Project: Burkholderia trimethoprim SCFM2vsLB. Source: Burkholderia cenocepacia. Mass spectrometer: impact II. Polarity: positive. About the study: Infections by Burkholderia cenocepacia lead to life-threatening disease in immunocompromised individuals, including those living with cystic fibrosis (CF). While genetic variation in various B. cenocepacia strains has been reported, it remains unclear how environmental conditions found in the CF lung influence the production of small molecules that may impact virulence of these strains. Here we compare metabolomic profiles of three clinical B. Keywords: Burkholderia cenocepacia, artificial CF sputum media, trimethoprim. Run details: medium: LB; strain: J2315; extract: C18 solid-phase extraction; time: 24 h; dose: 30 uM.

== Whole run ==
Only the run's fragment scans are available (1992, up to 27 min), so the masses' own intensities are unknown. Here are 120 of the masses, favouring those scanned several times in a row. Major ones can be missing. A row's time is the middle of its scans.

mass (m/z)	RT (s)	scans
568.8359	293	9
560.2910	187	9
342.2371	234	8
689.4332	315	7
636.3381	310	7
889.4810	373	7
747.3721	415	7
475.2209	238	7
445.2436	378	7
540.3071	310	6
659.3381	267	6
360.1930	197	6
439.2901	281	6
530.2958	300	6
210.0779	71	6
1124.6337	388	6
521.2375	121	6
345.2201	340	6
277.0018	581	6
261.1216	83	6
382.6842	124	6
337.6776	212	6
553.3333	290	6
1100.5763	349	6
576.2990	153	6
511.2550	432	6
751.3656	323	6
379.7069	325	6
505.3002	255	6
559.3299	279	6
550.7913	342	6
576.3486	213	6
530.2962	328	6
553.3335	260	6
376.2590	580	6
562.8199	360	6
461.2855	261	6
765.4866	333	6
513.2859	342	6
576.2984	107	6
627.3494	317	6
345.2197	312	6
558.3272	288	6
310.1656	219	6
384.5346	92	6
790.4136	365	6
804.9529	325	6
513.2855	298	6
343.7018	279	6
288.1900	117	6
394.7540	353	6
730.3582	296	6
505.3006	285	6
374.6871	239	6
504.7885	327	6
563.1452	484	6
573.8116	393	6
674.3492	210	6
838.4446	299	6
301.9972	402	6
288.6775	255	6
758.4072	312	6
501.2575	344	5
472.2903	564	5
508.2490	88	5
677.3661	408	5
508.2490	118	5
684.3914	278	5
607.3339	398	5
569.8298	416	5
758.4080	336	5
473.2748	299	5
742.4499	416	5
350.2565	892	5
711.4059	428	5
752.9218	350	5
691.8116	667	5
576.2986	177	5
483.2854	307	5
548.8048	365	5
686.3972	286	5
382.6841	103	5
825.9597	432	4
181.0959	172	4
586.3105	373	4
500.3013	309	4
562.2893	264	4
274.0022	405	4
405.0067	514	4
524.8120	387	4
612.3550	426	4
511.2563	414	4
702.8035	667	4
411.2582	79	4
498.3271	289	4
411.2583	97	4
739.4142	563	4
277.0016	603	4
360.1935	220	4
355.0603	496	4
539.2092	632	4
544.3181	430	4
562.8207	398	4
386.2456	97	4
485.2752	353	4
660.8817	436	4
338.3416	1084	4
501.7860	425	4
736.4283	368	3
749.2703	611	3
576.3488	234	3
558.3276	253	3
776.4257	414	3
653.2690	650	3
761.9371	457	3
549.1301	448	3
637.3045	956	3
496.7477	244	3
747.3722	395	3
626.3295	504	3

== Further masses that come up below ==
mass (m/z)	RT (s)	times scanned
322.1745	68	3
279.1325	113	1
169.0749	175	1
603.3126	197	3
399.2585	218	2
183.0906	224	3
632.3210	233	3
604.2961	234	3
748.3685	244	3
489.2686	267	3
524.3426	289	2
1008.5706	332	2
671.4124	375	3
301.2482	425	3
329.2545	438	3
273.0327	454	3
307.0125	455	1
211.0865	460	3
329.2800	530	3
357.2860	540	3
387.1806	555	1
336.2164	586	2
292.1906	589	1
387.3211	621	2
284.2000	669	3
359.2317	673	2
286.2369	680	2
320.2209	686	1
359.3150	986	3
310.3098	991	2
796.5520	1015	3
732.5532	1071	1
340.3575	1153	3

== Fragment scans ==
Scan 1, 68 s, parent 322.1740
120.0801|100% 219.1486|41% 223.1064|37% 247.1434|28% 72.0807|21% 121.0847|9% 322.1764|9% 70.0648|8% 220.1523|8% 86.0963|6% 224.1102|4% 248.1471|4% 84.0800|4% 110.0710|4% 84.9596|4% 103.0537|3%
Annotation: Likely Val-Phe-Gly, CC(C)C(N)C(=O)NC(Cc1ccccc1)C(=O)NCC(=O)O or a close isomer (C16H23N3O4, [M+H]+). Class: Polypeptides.
Peak assignments:
70.0648 C4H8N+
72.0807 C4H10N+
86.0963 C5H12N+
120.0801 C8H10N+
219.1486 C13H19N2O+
223.1064 C11H15N2O3+
247.1434 C14H19N2O2+
322.1764 precursor

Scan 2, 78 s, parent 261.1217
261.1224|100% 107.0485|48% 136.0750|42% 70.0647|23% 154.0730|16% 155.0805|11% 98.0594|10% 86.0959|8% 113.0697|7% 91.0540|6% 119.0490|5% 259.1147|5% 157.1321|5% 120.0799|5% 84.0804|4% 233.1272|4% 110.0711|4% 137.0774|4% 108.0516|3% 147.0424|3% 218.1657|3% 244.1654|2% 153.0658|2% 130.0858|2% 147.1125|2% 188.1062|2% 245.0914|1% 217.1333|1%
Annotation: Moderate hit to cyclo(tyrosyl-prolyl), O=C1C(Cc2ccc(O)cc2)N=C(O)C2CCCN12; C14H16N2O3 as [M+H]+. The formula is firmer than the structure. Compound class: Organic acids and derivatives > Carboxylic acids and derivatives.
Peak assignments:
70.0647 C4H8N+
91.0540 C7H7+
98.0594 C5H8NO+
107.0485 C7H7O+
113.0697 C5H9N2O+
119.0490 C8H7O+
136.0750 C8H10NO+
147.0424 C9H7O2+
153.0658 C7H9N2O2+
155.0805 C7H11N2O2+
188.1062 C12H14NO+
233.1272 C13H17N2O2+
261.1224 precursor

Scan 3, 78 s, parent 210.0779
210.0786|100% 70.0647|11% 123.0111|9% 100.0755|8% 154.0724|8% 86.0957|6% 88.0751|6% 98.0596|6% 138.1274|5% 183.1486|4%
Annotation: 3[N-Morpholino]propane sulfonic acid, O=S(=O)(O)CCCN1CCOCC1; C7H15NO4S, [M+H]+. No standard was run. Class: Oxazinanes.
Chance of each structure for C7H15NO4S [M+H]+:
3[N-Morpholino]propane sulfonic acid, O=S(=O)(O)CCCN1CCOCC1 (0.93)
none of these (0.07)
Peak assignments:
70.0647 C4H8N+
86.0957 C5H12N+
88.0751 C4H10NO+ (piece *N1CCOCC1)
98.0596 C5H8NO+
100.0755 C5H10NO+ methylene-morpholinium
123.0111 C3H7O3S+
210.0786 precursor

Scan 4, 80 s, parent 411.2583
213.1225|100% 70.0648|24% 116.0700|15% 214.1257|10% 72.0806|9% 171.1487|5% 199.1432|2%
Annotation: Likely CC(C)C(N)C(=O)NC(C(=O)N1CCCC1C(=O)N1CCCC1C(=O)O)C(C)C or a close isomer (C20H34N4O5, [M+H]+). Class: Polypeptides.
Peak assignments:
70.0648 C4H8N+
72.0806 C4H10N+
116.0700 C5H10NO2+
171.1487 C9H19N2O+
213.1225 C10H17N2O3+

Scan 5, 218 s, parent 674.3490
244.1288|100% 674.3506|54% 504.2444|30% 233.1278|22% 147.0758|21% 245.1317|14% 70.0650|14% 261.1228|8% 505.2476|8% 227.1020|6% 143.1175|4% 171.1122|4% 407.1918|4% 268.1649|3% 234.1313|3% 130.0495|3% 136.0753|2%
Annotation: Tentatively CC(N)C(=O)NC(C(=O)N1CCCC1C(=O)NC(Cc1ccc(O)cc1)C(=O)N1CCCC1C(=O)NC(CCC(N)=O)C(=O)O)C(C)C or a related isomer (C32H47N7O9, [M+H]+).
Peak assignments:
70.0650 C4H8N+
143.1175 C7H15N2O+
147.0758 C5H11N2O3+
171.1122 C8H15N2O2+
233.1278 C13H17N2O2+
261.1228 C14H17N2O3+
674.3506 precursor

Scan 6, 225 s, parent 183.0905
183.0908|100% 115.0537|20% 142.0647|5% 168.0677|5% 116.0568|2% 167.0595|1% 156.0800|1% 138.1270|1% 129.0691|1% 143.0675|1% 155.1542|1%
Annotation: Harman, Cc1nccc2c1[nH]c1ccccc12; C12H10N2, [M+H]+. No standard was run. Class: Harmala alkaloids.
Chance of each structure for C12H10N2 [M+H]+:
Harman, Cc1nccc2c1[nH]c1ccccc12 (0.93)
none of these (0.07)
Peak assignments:
115.0537 C9H7+
142.0647 C10H8N+
156.0800 C11H10N+
167.0595 C11H7N2+
183.0908 precursor

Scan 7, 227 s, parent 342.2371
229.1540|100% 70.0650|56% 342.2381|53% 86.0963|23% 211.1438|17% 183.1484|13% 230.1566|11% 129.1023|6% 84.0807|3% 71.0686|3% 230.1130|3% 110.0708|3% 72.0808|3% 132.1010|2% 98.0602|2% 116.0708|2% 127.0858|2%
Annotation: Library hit: diprotin A; C17H31N3O4; [M+H]+; CCC(C)C(N)C(=O)N1CCCC1C(=O)NC(C(=O)O)C(C)CC. Isomers are not excluded. Belongs to Organic acids and derivatives / Carboxylic acids and derivatives.
Peak assignments:
70.0650 C4H8N+
72.0808 C4H10N+
84.0807 C5H10N+
86.0963 C5H12N+
98.0602 C5H8NO+
116.0708 C5H10NO2+
129.1023 C6H13N2O+
132.1010 C6H14NO2+
211.1438 C11H19N2O2+
342.2381 precursor

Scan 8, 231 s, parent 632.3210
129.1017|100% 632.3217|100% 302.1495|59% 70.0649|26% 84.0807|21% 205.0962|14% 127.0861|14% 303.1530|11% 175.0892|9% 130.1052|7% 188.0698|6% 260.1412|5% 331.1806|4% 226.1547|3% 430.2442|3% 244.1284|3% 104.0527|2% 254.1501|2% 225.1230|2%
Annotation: Likely CSCCC(NC(=O)C(C)N)C(=O)NC(CCCCN)C(=O)N1CCCC1C(=O)NC(Cc1c[nH]c2ccccc12)C(=O)O or a close isomer (C30H45N7O6S, [M+H]+). Class: Polypeptides.
Peak assignments:
70.0649 C4H8N+
84.0807 C5H10N+
127.0861 C6H11N2O+
129.1017 C6H13N2O+
175.0892 C7H15N2OS+
205.0962 C11H13N2O2+
632.3217 precursor

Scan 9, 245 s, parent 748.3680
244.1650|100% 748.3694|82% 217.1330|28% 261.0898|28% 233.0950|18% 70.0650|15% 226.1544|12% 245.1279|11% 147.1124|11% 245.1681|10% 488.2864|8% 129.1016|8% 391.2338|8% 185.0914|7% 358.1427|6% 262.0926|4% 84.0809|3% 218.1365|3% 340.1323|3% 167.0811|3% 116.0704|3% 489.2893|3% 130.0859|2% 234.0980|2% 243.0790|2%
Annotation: Likely CSCCC(NC(=O)C(N)CCC(=O)O)C(=O)N1CCCC1C(=O)NC(Cc1ccccc1)C(=O)N1CCCC1C(=O)NC(CCCCN)C(=O)O or a close isomer (C35H53N7O9S, [M+H]+). Class: Polypeptides.
Peak assignments:
70.0650 C4H8N+
129.1016 C6H13N2O+
147.1124 C6H15N2O2+
185.0914 C8H13N2O3+
217.1330 C13H17N2O+
226.1544 C11H20N3O2+
244.1650 C11H22N3O3+
245.1279 C14H17N2O2+
748.3694 precursor

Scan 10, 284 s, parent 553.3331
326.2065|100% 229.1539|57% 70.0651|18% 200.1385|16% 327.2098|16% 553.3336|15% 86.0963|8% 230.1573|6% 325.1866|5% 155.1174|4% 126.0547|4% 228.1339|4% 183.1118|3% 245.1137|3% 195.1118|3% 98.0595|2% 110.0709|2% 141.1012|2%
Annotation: Tentatively CCC(C)C(NC(=O)C(N)CC(N)=O)C(=O)N1CCCC1C(=O)N1CCCC1C(=O)NC(CC(C)C)C(=O)O or a related isomer (C26H44N6O7, [M+H]+). Class: Polypeptides.
Peak assignments:
70.0651 C4H8N+
86.0963 C5H12N+
126.0547 C6H8NO2+
155.1174 C8H15N2O+
200.1385 C9H18N3O2+
325.1866 C15H25N4O4+
326.2065 C16H28N3O4+
553.3336 precursor

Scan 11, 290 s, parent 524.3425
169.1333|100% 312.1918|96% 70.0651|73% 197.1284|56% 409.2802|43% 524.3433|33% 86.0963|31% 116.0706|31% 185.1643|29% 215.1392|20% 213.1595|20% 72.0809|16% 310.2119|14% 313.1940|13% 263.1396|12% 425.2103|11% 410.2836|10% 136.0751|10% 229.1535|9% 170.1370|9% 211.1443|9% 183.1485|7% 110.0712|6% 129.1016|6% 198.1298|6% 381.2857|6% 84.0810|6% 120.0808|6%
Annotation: Tentatively CC(C)CC(NC(=O)C(N)C(C)C)C(=O)N1CCCC1C(=O)NC(C(=O)N1CCCC1C(=O)O)C(C)C or a related isomer (C26H45N5O6, [M+H]+). Class: Polypeptides.
Peak assignments:
70.0651 C4H8N+
72.0809 C4H10N+
84.0810 C5H10N+
86.0963 C5H12N+
110.0712 C5H8N3+
116.0706 C5H10NO2+
120.0808 C8H10N+
129.1016 C6H13N2O+
136.0751 C8H10NO+
169.1333 C9H17N2O+
185.1643 C10H21N2O+
197.1284 C10H17N2O2+
211.1443 C11H19N2O2+
213.1595 C11H21N2O2+
215.1392 C10H19N2O3+
310.2119 C16H28N3O3+
312.1918 C15H26N3O4+
409.2802 C21H37N4O4+
524.3433 precursor

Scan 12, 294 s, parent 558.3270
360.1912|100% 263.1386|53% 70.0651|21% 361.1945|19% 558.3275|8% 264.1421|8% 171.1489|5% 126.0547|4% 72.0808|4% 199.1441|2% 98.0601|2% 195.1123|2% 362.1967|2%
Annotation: Likely CC(C)C(N)C(=O)NC(C(=O)N1CCCC1C(=O)N1CCCC1C(=O)NC(Cc1ccccc1)C(=O)O)C(C)C or a close isomer (C29H43N5O6, [M+H]+). Class: Polypeptides.
Peak assignments:
70.0651 C4H8N+
126.0547 C6H8NO2+
171.1489 C9H19N2O+
263.1386 C14H19N2O3+
360.1912 C19H26N3O4+
558.3275 precursor

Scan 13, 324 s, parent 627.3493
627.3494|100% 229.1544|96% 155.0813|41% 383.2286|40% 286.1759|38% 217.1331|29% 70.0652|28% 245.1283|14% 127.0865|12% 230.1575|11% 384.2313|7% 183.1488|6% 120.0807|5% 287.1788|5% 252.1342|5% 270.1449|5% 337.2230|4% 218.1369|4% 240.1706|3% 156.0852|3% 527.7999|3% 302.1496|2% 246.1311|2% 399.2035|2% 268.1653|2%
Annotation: Likely Isoleucine, L-prolyl-phenylalanyl-prolylglycyl-prolyl-, CCC(C)C(NC(=O)C1CCCN1C(=O)CNC(=O)C1CCCN1C(=O)C(Cc1ccccc1)NC(=O)C1CCCN1)C(=O)O or a close isomer (C32H46N6O7, [M+H]+). Class: Polypeptides.
Peak assignments:
70.0652 C4H8N+
120.0807 C8H10N+
127.0865 C6H11N2O+
155.0813 C7H11N2O2+
217.1331 C13H17N2O+
245.1283 C14H17N2O2+
252.1342 C12H18N3O3+
270.1449 C12H20N3O4+
286.1759 C13H24N3O4+
627.3494 precursor

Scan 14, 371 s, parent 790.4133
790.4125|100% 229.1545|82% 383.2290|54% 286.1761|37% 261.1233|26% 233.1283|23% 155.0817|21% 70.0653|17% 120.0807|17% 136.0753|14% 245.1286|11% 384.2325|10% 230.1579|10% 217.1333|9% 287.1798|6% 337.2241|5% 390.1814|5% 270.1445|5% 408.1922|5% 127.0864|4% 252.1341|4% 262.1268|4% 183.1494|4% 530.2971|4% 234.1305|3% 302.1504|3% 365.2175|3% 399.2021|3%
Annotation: Likely CCC(C)C(NC(=O)C1CCCN1C(=O)CNC(=O)C1CCCN1C(=O)C(Cc1ccccc1)NC(=O)C1CCCN1C(=O)C(N)Cc1ccc(O)cc1)C(=O)O or a close isomer (C41H55N7O9, [M+H]+).
Peak assignments:
70.0653 C4H8N+
120.0807 C8H10N+
127.0864 C6H11N2O+
136.0753 C8H10NO+
155.0817 C7H11N2O2+
217.1333 C13H17N2O+
233.1283 C13H17N2O2+
245.1286 C14H17N2O2+
252.1341 C12H18N3O3+
261.1233 C14H17N2O3+
790.4125 precursor

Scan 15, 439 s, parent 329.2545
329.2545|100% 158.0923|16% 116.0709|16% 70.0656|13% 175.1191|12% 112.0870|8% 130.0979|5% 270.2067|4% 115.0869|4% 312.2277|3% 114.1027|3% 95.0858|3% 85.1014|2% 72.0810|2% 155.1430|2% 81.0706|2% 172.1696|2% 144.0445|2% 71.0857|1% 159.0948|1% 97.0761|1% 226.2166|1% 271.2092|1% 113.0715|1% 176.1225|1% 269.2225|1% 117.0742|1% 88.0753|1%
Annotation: [M+H]+, C16H32N4O3, CCCCCCCCCC(=O)NC(CCCN=C(N)N)C(=O)O, C10:0 N-Acyl Arginine [level 2].
Peak assignments:
70.0656 C4H8N+
71.0857 C5H11+ (piece *CCCCC)
72.0810 C4H10N+
81.0706 C6H9+
85.1014 C6H13+ (piece *CCCCCC)
88.0753 C4H10NO+
95.0858 C7H11+
97.0761 C5H9N2+
112.0870 C5H10N3+
113.0715 C5H9N2O+
114.1027 C5H12N3+
115.0869 C5H11N2O+
116.0709 C5H10NO2+
130.0979 C5H12N3O+
155.1430 C10H19O+ (piece *C(=O)CCCCCCCCC)
158.0923 C6H12N3O2+ (piece *C(CCCN=C(N)N)C(=O)O)
172.1696 C10H22NO+ (piece *NC(=O)CCCCCCCCC)
175.1191 C6H15N4O2+ (piece *NC(CCCN=C(N)N)C(=O)O)
226.2166 C14H28NO+
269.2225 C15H29N2O2+
270.2067 C15H28NO3+ (piece *CCCC(NC(=O)CCCCCCCCC)C(=O)O)
312.2277 C16H30N3O3+
329.2545 precursor

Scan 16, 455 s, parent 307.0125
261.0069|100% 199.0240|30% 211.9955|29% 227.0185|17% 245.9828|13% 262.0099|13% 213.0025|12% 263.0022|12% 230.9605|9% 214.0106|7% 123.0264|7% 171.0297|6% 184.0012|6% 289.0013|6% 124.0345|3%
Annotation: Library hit: CSc1c(O)c(SC)c(SC)c(O)c1CC(=O)O; C11H14O4S3; [M+H]+.
Peak assignments:
171.0297 C8H11S2+
199.0240 C9H11OS2+
213.0025 C9H9O2S2+
227.0185 C10H11O2S2+
230.9605 C8H7O2S3+
261.0069 C10H13O2S3+
289.0013 C11H13O3S3+

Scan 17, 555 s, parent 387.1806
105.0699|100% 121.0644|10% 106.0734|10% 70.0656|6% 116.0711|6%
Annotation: Tentatively Cc1ccc(C2OC3COC(c4ccc(C)cc4)OC3C(C(O)CO)O2)cc1 (C22H26O6, [M+H]+).
Chance of each structure for C22H26O6 [M+H]+:
Cc1ccc(C2OC3COC(c4ccc(C)cc4)OC3C(C(O)CO)O2)cc1 (0.51)
Cc1ccc(C2OCC(C3OC(c4ccc(C)cc4)OC3C(O)CO)O2)cc1 (0.05)
Cc1ccc(C2OCC(C(O)C(O)C3COC(c4ccc(C)cc4)O3)O2)cc1 (0.04)
none of these (0.40)
Peak assignments:
105.0699 C8H9+
121.0644 C8H9O+

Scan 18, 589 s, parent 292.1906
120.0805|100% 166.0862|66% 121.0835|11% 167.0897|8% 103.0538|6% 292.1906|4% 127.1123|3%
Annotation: Likely Phe-C8:0, CCCCCCCC(=O)NC(Cc1ccccc1)C(=O)O (C17H25NO3, [M+H]+). Class: Carboxylic acids and derivatives.
Chance of each structure for C17H25NO3 [M+H]+:
Phe-C8:0, CCCCCCCC(=O)NC(Cc1ccccc1)C(=O)O (0.71)
none of these (0.29)
Peak assignments:
103.0538 C8H7+
120.0805 C8H10N+ phenylalanine immonium
166.0862 C9H12NO2+ (piece *NC(Cc1ccccc1)C(=O)O)
292.1906 precursor

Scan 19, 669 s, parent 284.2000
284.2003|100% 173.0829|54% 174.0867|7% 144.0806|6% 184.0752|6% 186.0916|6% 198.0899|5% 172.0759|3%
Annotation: Tentatively 3-methyl-2-[(E)-non-2-enyl]-1H-quinolin-4-one, CCCCCCC=CCc1[nH]c2ccccc2c(=O)c1C (C19H25NO, [M+H]+). Class: Quinolines and derivatives.
Chance of each structure for C19H25NO [M+H]+:
3-methyl-2-[(E)-non-2-enyl]-1H-quinolin-4-one, CCCCCCC=CCc1[nH]c2ccccc2c(=O)c1C (0.61)
2-methyl-3-[(Z)-non-2-enyl]-1H-quinolin-4-one, CCCCCCC=CCc1c(C)[nH]c2ccccc2c1=O (0.06)
none of these (0.33)
Peak assignments:
144.0806 C10H10N+
172.0759 C11H10NO+
184.0752 C12H10NO+
186.0916 C12H12NO+
198.0899 C13H12NO+
284.2003 precursor

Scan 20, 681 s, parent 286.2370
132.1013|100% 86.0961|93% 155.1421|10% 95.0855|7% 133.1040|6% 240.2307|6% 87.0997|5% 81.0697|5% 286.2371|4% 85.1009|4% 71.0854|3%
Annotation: Tentatively 2-(decanoylamino)hexanoic acid, CCCCCCCCCC(=O)NC(CCCC)C(=O)O or a related isomer (C16H31NO3, [M+H]+). Class: Carboxylic acids and derivatives.
Peak assignments:
81.0697 C6H9+
86.0961 C5H12N+
95.0855 C7H11+
132.1013 C6H14NO2+
155.1421 C10H19O+
240.2307 C15H30NO+
286.2371 precursor

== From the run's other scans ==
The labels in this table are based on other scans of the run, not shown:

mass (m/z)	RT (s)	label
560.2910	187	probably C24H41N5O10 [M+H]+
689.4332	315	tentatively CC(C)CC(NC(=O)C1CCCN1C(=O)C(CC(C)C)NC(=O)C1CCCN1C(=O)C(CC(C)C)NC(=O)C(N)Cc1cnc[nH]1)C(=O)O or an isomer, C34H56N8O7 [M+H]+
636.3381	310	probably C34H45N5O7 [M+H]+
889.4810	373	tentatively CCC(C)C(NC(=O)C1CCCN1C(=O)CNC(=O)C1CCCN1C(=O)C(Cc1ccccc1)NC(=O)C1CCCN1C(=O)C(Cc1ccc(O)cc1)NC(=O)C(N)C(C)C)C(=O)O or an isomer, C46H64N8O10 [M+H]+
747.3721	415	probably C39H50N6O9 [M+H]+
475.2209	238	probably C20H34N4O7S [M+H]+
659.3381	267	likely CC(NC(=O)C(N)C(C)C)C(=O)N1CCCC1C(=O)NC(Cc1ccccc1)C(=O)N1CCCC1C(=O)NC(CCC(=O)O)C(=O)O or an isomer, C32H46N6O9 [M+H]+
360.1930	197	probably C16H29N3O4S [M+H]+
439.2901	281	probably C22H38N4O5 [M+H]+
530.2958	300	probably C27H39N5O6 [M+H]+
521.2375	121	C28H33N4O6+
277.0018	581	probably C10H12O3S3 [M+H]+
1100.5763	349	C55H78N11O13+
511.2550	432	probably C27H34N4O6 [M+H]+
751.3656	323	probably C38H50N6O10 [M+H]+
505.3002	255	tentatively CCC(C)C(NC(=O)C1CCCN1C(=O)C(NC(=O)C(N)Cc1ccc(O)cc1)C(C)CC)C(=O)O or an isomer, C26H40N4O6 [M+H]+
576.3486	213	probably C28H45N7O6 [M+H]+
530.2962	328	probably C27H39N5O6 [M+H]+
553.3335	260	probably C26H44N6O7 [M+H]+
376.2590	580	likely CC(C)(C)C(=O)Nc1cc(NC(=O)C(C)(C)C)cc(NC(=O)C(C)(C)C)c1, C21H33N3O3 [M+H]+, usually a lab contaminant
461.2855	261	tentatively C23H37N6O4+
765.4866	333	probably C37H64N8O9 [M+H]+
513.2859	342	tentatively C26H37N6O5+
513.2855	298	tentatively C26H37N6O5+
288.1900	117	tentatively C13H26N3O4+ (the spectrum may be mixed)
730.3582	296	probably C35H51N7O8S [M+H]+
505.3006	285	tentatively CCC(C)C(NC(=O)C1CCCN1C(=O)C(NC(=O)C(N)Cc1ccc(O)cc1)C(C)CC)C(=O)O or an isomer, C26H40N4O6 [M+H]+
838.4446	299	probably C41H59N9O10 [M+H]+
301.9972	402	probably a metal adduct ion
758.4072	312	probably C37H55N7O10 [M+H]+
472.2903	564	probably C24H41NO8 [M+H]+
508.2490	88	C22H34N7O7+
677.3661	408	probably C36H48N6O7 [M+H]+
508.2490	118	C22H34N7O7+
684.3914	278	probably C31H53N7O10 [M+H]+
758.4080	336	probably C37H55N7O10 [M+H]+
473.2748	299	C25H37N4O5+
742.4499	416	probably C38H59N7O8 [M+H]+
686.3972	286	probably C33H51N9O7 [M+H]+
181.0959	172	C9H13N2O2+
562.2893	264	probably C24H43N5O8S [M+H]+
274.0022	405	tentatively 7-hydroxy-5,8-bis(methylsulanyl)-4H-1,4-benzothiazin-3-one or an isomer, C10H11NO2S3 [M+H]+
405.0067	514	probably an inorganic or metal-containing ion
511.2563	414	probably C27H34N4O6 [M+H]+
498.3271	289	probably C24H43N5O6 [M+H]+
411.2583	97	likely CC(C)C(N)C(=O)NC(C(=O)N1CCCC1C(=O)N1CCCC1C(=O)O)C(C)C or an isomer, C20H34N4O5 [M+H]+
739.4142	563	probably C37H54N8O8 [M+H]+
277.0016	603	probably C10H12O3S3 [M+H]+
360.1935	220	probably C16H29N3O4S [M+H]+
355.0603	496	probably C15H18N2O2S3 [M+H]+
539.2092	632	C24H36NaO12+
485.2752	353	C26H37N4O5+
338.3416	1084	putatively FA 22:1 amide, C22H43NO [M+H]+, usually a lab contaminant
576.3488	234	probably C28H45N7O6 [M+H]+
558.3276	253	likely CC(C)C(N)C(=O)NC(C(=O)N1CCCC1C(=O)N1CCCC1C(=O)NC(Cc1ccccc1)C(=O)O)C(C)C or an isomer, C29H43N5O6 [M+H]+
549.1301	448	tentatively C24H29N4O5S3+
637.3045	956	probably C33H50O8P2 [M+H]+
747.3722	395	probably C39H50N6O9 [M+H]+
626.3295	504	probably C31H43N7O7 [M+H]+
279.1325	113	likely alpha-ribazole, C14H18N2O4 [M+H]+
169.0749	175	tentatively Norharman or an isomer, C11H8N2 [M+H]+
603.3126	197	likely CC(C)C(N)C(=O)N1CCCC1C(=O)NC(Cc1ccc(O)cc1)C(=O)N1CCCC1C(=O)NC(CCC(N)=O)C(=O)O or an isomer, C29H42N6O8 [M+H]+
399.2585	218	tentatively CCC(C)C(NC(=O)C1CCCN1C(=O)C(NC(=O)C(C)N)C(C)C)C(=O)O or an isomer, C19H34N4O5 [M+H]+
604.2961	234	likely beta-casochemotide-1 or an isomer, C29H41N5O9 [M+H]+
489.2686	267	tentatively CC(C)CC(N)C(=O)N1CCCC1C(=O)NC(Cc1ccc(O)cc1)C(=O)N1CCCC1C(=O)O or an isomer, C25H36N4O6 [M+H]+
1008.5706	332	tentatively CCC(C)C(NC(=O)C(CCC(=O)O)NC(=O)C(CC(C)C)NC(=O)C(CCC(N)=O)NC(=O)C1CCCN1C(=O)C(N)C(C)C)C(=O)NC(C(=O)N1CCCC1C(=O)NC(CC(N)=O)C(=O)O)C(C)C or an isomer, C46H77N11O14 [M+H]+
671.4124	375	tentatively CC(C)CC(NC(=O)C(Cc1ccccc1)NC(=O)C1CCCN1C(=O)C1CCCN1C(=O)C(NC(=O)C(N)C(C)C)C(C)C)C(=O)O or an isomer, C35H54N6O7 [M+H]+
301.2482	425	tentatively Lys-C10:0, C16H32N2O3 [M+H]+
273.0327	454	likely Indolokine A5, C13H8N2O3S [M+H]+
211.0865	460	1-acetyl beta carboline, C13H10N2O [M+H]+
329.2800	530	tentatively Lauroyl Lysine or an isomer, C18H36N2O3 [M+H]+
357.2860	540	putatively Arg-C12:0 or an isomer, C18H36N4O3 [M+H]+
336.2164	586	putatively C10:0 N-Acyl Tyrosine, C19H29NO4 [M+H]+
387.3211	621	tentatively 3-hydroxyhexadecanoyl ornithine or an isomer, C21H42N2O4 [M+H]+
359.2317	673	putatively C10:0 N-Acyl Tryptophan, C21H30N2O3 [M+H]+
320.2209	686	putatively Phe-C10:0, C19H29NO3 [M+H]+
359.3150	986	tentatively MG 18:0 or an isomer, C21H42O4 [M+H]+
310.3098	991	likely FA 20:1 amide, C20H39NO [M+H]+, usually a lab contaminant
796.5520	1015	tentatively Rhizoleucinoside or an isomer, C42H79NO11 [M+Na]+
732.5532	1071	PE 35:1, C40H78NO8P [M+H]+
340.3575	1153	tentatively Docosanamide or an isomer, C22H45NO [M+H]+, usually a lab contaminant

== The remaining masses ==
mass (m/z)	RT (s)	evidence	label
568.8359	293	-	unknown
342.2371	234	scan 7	putatively diprotin A or an isomer, C17H31N3O4 [M+H]+
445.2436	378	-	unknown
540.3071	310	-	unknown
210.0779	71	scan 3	3[N-Morpholino]propane sulfonic acid, C7H15NO4S [M+H]+, usually a lab contaminant
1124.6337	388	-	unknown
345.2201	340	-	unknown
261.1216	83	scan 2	tentatively cyclo(tyrosyl-prolyl) or an isomer, C14H16N2O3 [M+H]+
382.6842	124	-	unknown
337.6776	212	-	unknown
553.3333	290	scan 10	tentatively CCC(C)C(NC(=O)C(N)CC(N)=O)C(=O)N1CCCC1C(=O)N1CCCC1C(=O)NC(CC(C)C)C(=O)O or an isomer, C26H44N6O7 [M+H]+
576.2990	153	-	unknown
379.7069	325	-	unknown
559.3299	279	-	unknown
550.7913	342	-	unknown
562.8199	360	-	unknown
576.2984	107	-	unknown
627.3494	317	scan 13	likely Isoleucine, L-prolyl-phenylalanyl-prolylglycyl-prolyl- or an isomer, C32H46N6O7 [M+H]+
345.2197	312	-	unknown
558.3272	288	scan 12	likely CC(C)C(N)C(=O)NC(C(=O)N1CCCC1C(=O)N1CCCC1C(=O)NC(Cc1ccccc1)C(=O)O)C(C)C or an isomer, C29H43N5O6 [M+H]+
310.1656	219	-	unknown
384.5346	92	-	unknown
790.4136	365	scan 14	likely CCC(C)C(NC(=O)C1CCCN1C(=O)CNC(=O)C1CCCN1C(=O)C(Cc1ccccc1)NC(=O)C1CCCN1C(=O)C(N)Cc1ccc(O)cc1)C(=O)O or an isomer, C41H55N7O9 [M+H]+
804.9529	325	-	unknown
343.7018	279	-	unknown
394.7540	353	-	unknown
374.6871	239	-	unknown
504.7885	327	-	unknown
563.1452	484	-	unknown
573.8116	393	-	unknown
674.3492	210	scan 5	tentatively CC(N)C(=O)NC(C(=O)N1CCCC1C(=O)NC(Cc1ccc(O)cc1)C(=O)N1CCCC1C(=O)NC(CCC(N)=O)C(=O)O)C(C)C or an isomer, C32H47N7O9 [M+H]+
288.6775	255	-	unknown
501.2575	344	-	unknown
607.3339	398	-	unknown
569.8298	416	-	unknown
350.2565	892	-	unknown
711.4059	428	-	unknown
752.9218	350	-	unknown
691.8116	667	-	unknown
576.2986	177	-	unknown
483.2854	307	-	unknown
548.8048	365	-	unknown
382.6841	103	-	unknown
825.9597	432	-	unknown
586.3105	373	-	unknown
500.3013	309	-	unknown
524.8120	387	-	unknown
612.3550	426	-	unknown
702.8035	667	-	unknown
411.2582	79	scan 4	likely CC(C)C(N)C(=O)NC(C(=O)N1CCCC1C(=O)N1CCCC1C(=O)O)C(C)C or an isomer, C20H34N4O5 [M+H]+
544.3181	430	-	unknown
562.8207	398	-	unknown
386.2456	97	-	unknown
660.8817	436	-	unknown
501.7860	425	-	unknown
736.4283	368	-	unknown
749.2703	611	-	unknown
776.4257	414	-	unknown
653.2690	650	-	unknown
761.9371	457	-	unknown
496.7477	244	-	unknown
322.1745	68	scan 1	likely Val-Phe-Gly or an isomer, C16H23N3O4 [M+H]+
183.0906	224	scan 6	Harman, C12H10N2 [M+H]+
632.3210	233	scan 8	likely CSCCC(NC(=O)C(C)N)C(=O)NC(CCCCN)C(=O)N1CCCC1C(=O)NC(Cc1c[nH]c2ccccc12)C(=O)O or an isomer, C30H45N7O6S [M+H]+
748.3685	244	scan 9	likely CSCCC(NC(=O)C(N)CCC(=O)O)C(=O)N1CCCC1C(=O)NC(Cc1ccccc1)C(=O)N1CCCC1C(=O)NC(CCCCN)C(=O)O or an isomer, C35H53N7O9S [M+H]+
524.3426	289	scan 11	tentatively CC(C)CC(NC(=O)C(N)C(C)C)C(=O)N1CCCC1C(=O)NC(C(=O)N1CCCC1C(=O)O)C(C)C or an isomer, C26H45N5O6 [M+H]+
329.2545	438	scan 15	putatively C10:0 N-Acyl Arginine, C16H32N4O3 [M+H]+
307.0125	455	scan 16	putatively CSc1c(O)c(SC)c(SC)c(O)c1CC(=O)O, C11H14O4S3 [M+H]+
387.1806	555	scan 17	tentatively Cc1ccc(C2OC3COC(c4ccc(C)cc4)OC3C(C(O)CO)O2)cc1, C22H26O6 [M+H]+
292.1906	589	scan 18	likely Phe-C8:0, C17H25NO3 [M+H]+
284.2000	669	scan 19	tentatively 3-methyl-2-[(E)-non-2-enyl]-1H-quinolin-4-one, C19H25NO [M+H]+
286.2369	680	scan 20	tentatively 2-(decanoylamino)hexanoic acid or an isomer, C16H31NO3 [M+H]+

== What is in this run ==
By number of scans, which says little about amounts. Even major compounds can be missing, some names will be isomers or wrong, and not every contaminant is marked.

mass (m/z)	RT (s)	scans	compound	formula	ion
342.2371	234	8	putatively diprotin A or an isomer	C17H31N3O4	[M+H]+
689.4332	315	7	tentatively CC(C)CC(NC(=O)C1CCCN1C(=O)C(CC(C)C)NC(=O)C1CCCN1C(=O)C(CC(C)C)NC(=O)C(N)Cc1cnc[nH]1)C(=O)O or an isomer	C34H56N8O7	[M+H]+
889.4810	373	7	tentatively CCC(C)C(NC(=O)C1CCCN1C(=O)CNC(=O)C1CCCN1C(=O)C(Cc1ccccc1)NC(=O)C1CCCN1C(=O)C(Cc1ccc(O)cc1)NC(=O)C(N)C(C)C)C(=O)O or an isomer	C46H64N8O10	[M+H]+
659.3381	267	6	likely CC(NC(=O)C(N)C(C)C)C(=O)N1CCCC1C(=O)NC(Cc1ccccc1)C(=O)N1CCCC1C(=O)NC(CCC(=O)O)C(=O)O or an isomer	C32H46N6O9	[M+H]+
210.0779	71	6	3[N-Morpholino]propane sulfonic acid, usually a lab contaminant	C7H15NO4S	[M+H]+
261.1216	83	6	tentatively cyclo(tyrosyl-prolyl) or an isomer	C14H16N2O3	[M+H]+
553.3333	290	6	tentatively CCC(C)C(NC(=O)C(N)CC(N)=O)C(=O)N1CCCC1C(=O)N1CCCC1C(=O)NC(CC(C)C)C(=O)O or an isomer	C26H44N6O7	[M+H]+
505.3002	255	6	tentatively CCC(C)C(NC(=O)C1CCCN1C(=O)C(NC(=O)C(N)Cc1ccc(O)cc1)C(C)CC)C(=O)O or an isomer	C26H40N4O6	[M+H]+
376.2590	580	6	likely CC(C)(C)C(=O)Nc1cc(NC(=O)C(C)(C)C)cc(NC(=O)C(C)(C)C)c1, usually a lab contaminant	C21H33N3O3	[M+H]+
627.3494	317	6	likely Isoleucine, L-prolyl-phenylalanyl-prolylglycyl-prolyl- or an isomer	C32H46N6O7	[M+H]+
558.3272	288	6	likely CC(C)C(N)C(=O)NC(C(=O)N1CCCC1C(=O)N1CCCC1C(=O)NC(Cc1ccccc1)C(=O)O)C(C)C or an isomer	C29H43N5O6	[M+H]+
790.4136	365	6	likely CCC(C)C(NC(=O)C1CCCN1C(=O)CNC(=O)C1CCCN1C(=O)C(Cc1ccccc1)NC(=O)C1CCCN1C(=O)C(N)Cc1ccc(O)cc1)C(=O)O or an isomer	C41H55N7O9	[M+H]+
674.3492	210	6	tentatively CC(N)C(=O)NC(C(=O)N1CCCC1C(=O)NC(Cc1ccc(O)cc1)C(=O)N1CCCC1C(=O)NC(CCC(N)=O)C(=O)O)C(C)C or an isomer	C32H47N7O9	[M+H]+
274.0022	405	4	tentatively 7-hydroxy-5,8-bis(methylsulanyl)-4H-1,4-benzothiazin-3-one or an isomer	C10H11NO2S3	[M+H]+
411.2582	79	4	likely CC(C)C(N)C(=O)NC(C(=O)N1CCCC1C(=O)N1CCCC1C(=O)O)C(C)C or an isomer	C20H34N4O5	[M+H]+
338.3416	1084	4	putatively FA 22:1 amide, usually a lab contaminant	C22H43NO	[M+H]+
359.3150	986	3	tentatively MG 18:0 or an isomer	C21H42O4	[M+H]+
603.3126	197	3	likely CC(C)C(N)C(=O)N1CCCC1C(=O)NC(Cc1ccc(O)cc1)C(=O)N1CCCC1C(=O)NC(CCC(N)=O)C(=O)O or an isomer	C29H42N6O8	[M+H]+
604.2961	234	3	likely beta-casochemotide-1 or an isomer	C29H41N5O9	[M+H]+
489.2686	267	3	tentatively CC(C)CC(N)C(=O)N1CCCC1C(=O)NC(Cc1ccc(O)cc1)C(=O)N1CCCC1C(=O)O or an isomer	C25H36N4O6	[M+H]+
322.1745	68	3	likely Val-Phe-Gly or an isomer	C16H23N3O4	[M+H]+
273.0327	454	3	likely Indolokine A5	C13H8N2O3S	[M+H]+
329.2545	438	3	putatively C10:0 N-Acyl Arginine	C16H32N4O3	[M+H]+
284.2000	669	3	tentatively 3-methyl-2-[(E)-non-2-enyl]-1H-quinolin-4-one	C19H25NO	[M+H]+
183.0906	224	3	Harman	C12H10N2	[M+H]+
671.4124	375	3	tentatively CC(C)CC(NC(=O)C(Cc1ccccc1)NC(=O)C1CCCN1C(=O)C1CCCN1C(=O)C(NC(=O)C(N)C(C)C)C(C)C)C(=O)O or an isomer	C35H54N6O7	[M+H]+
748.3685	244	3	likely CSCCC(NC(=O)C(N)CCC(=O)O)C(=O)N1CCCC1C(=O)NC(Cc1ccccc1)C(=O)N1CCCC1C(=O)NC(CCCCN)C(=O)O or an isomer	C35H53N7O9S	[M+H]+
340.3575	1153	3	tentatively Docosanamide or an isomer, usually a lab contaminant	C22H45NO	[M+H]+
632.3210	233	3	likely CSCCC(NC(=O)C(C)N)C(=O)NC(CCCCN)C(=O)N1CCCC1C(=O)NC(Cc1c[nH]c2ccccc12)C(=O)O or an isomer	C30H45N7O6S	[M+H]+
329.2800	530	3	tentatively Lauroyl Lysine or an isomer	C18H36N2O3	[M+H]+
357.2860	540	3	putatively Arg-C12:0 or an isomer	C18H36N4O3	[M+H]+
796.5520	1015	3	tentatively Rhizoleucinoside or an isomer	C42H79NO11	[M+Na]+
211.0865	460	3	1-acetyl beta carboline	C13H10N2O	[M+H]+
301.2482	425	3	tentatively Lys-C10:0	C16H32N2O3	[M+H]+
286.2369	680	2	tentatively 2-(decanoylamino)hexanoic acid or an isomer	C16H31NO3	[M+H]+
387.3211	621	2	tentatively 3-hydroxyhexadecanoyl ornithine or an isomer	C21H42N2O4	[M+H]+
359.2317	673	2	putatively C10:0 N-Acyl Tryptophan	C21H30N2O3	[M+H]+
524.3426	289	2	tentatively CC(C)CC(NC(=O)C(N)C(C)C)C(=O)N1CCCC1C(=O)NC(C(=O)N1CCCC1C(=O)O)C(C)C or an isomer	C26H45N5O6	[M+H]+
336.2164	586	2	putatively C10:0 N-Acyl Tyrosine	C19H29NO4	[M+H]+
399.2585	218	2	tentatively CCC(C)C(NC(=O)C1CCCN1C(=O)C(NC(=O)C(C)N)C(C)C)C(=O)O or an isomer	C19H34N4O5	[M+H]+
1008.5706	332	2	tentatively CCC(C)C(NC(=O)C(CCC(=O)O)NC(=O)C(CC(C)C)NC(=O)C(CCC(N)=O)NC(=O)C1CCCN1C(=O)C(N)C(C)C)C(=O)NC(C(=O)N1CCCC1C(=O)NC(CC(N)=O)C(=O)O)C(C)C or an isomer	C46H77N11O14	[M+H]+
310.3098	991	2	likely FA 20:1 amide, usually a lab contaminant	C20H39NO	[M+H]+
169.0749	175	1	tentatively Norharman or an isomer	C11H8N2	[M+H]+
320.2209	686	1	putatively Phe-C10:0	C19H29NO3	[M+H]+
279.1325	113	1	likely alpha-ribazole	C14H18N2O4	[M+H]+
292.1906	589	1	likely Phe-C8:0	C17H25NO3	[M+H]+
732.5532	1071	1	PE 35:1	C40H78NO8P	[M+H]+
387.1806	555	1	tentatively Cc1ccc(C2OC3COC(c4ccc(C)cc4)OC3C(C(O)CO)O2)cc1	C22H26O6	[M+H]+
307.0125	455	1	putatively CSc1c(O)c(SC)c(SC)c(O)c1CC(=O)O	C11H14O4S3	[M+H]+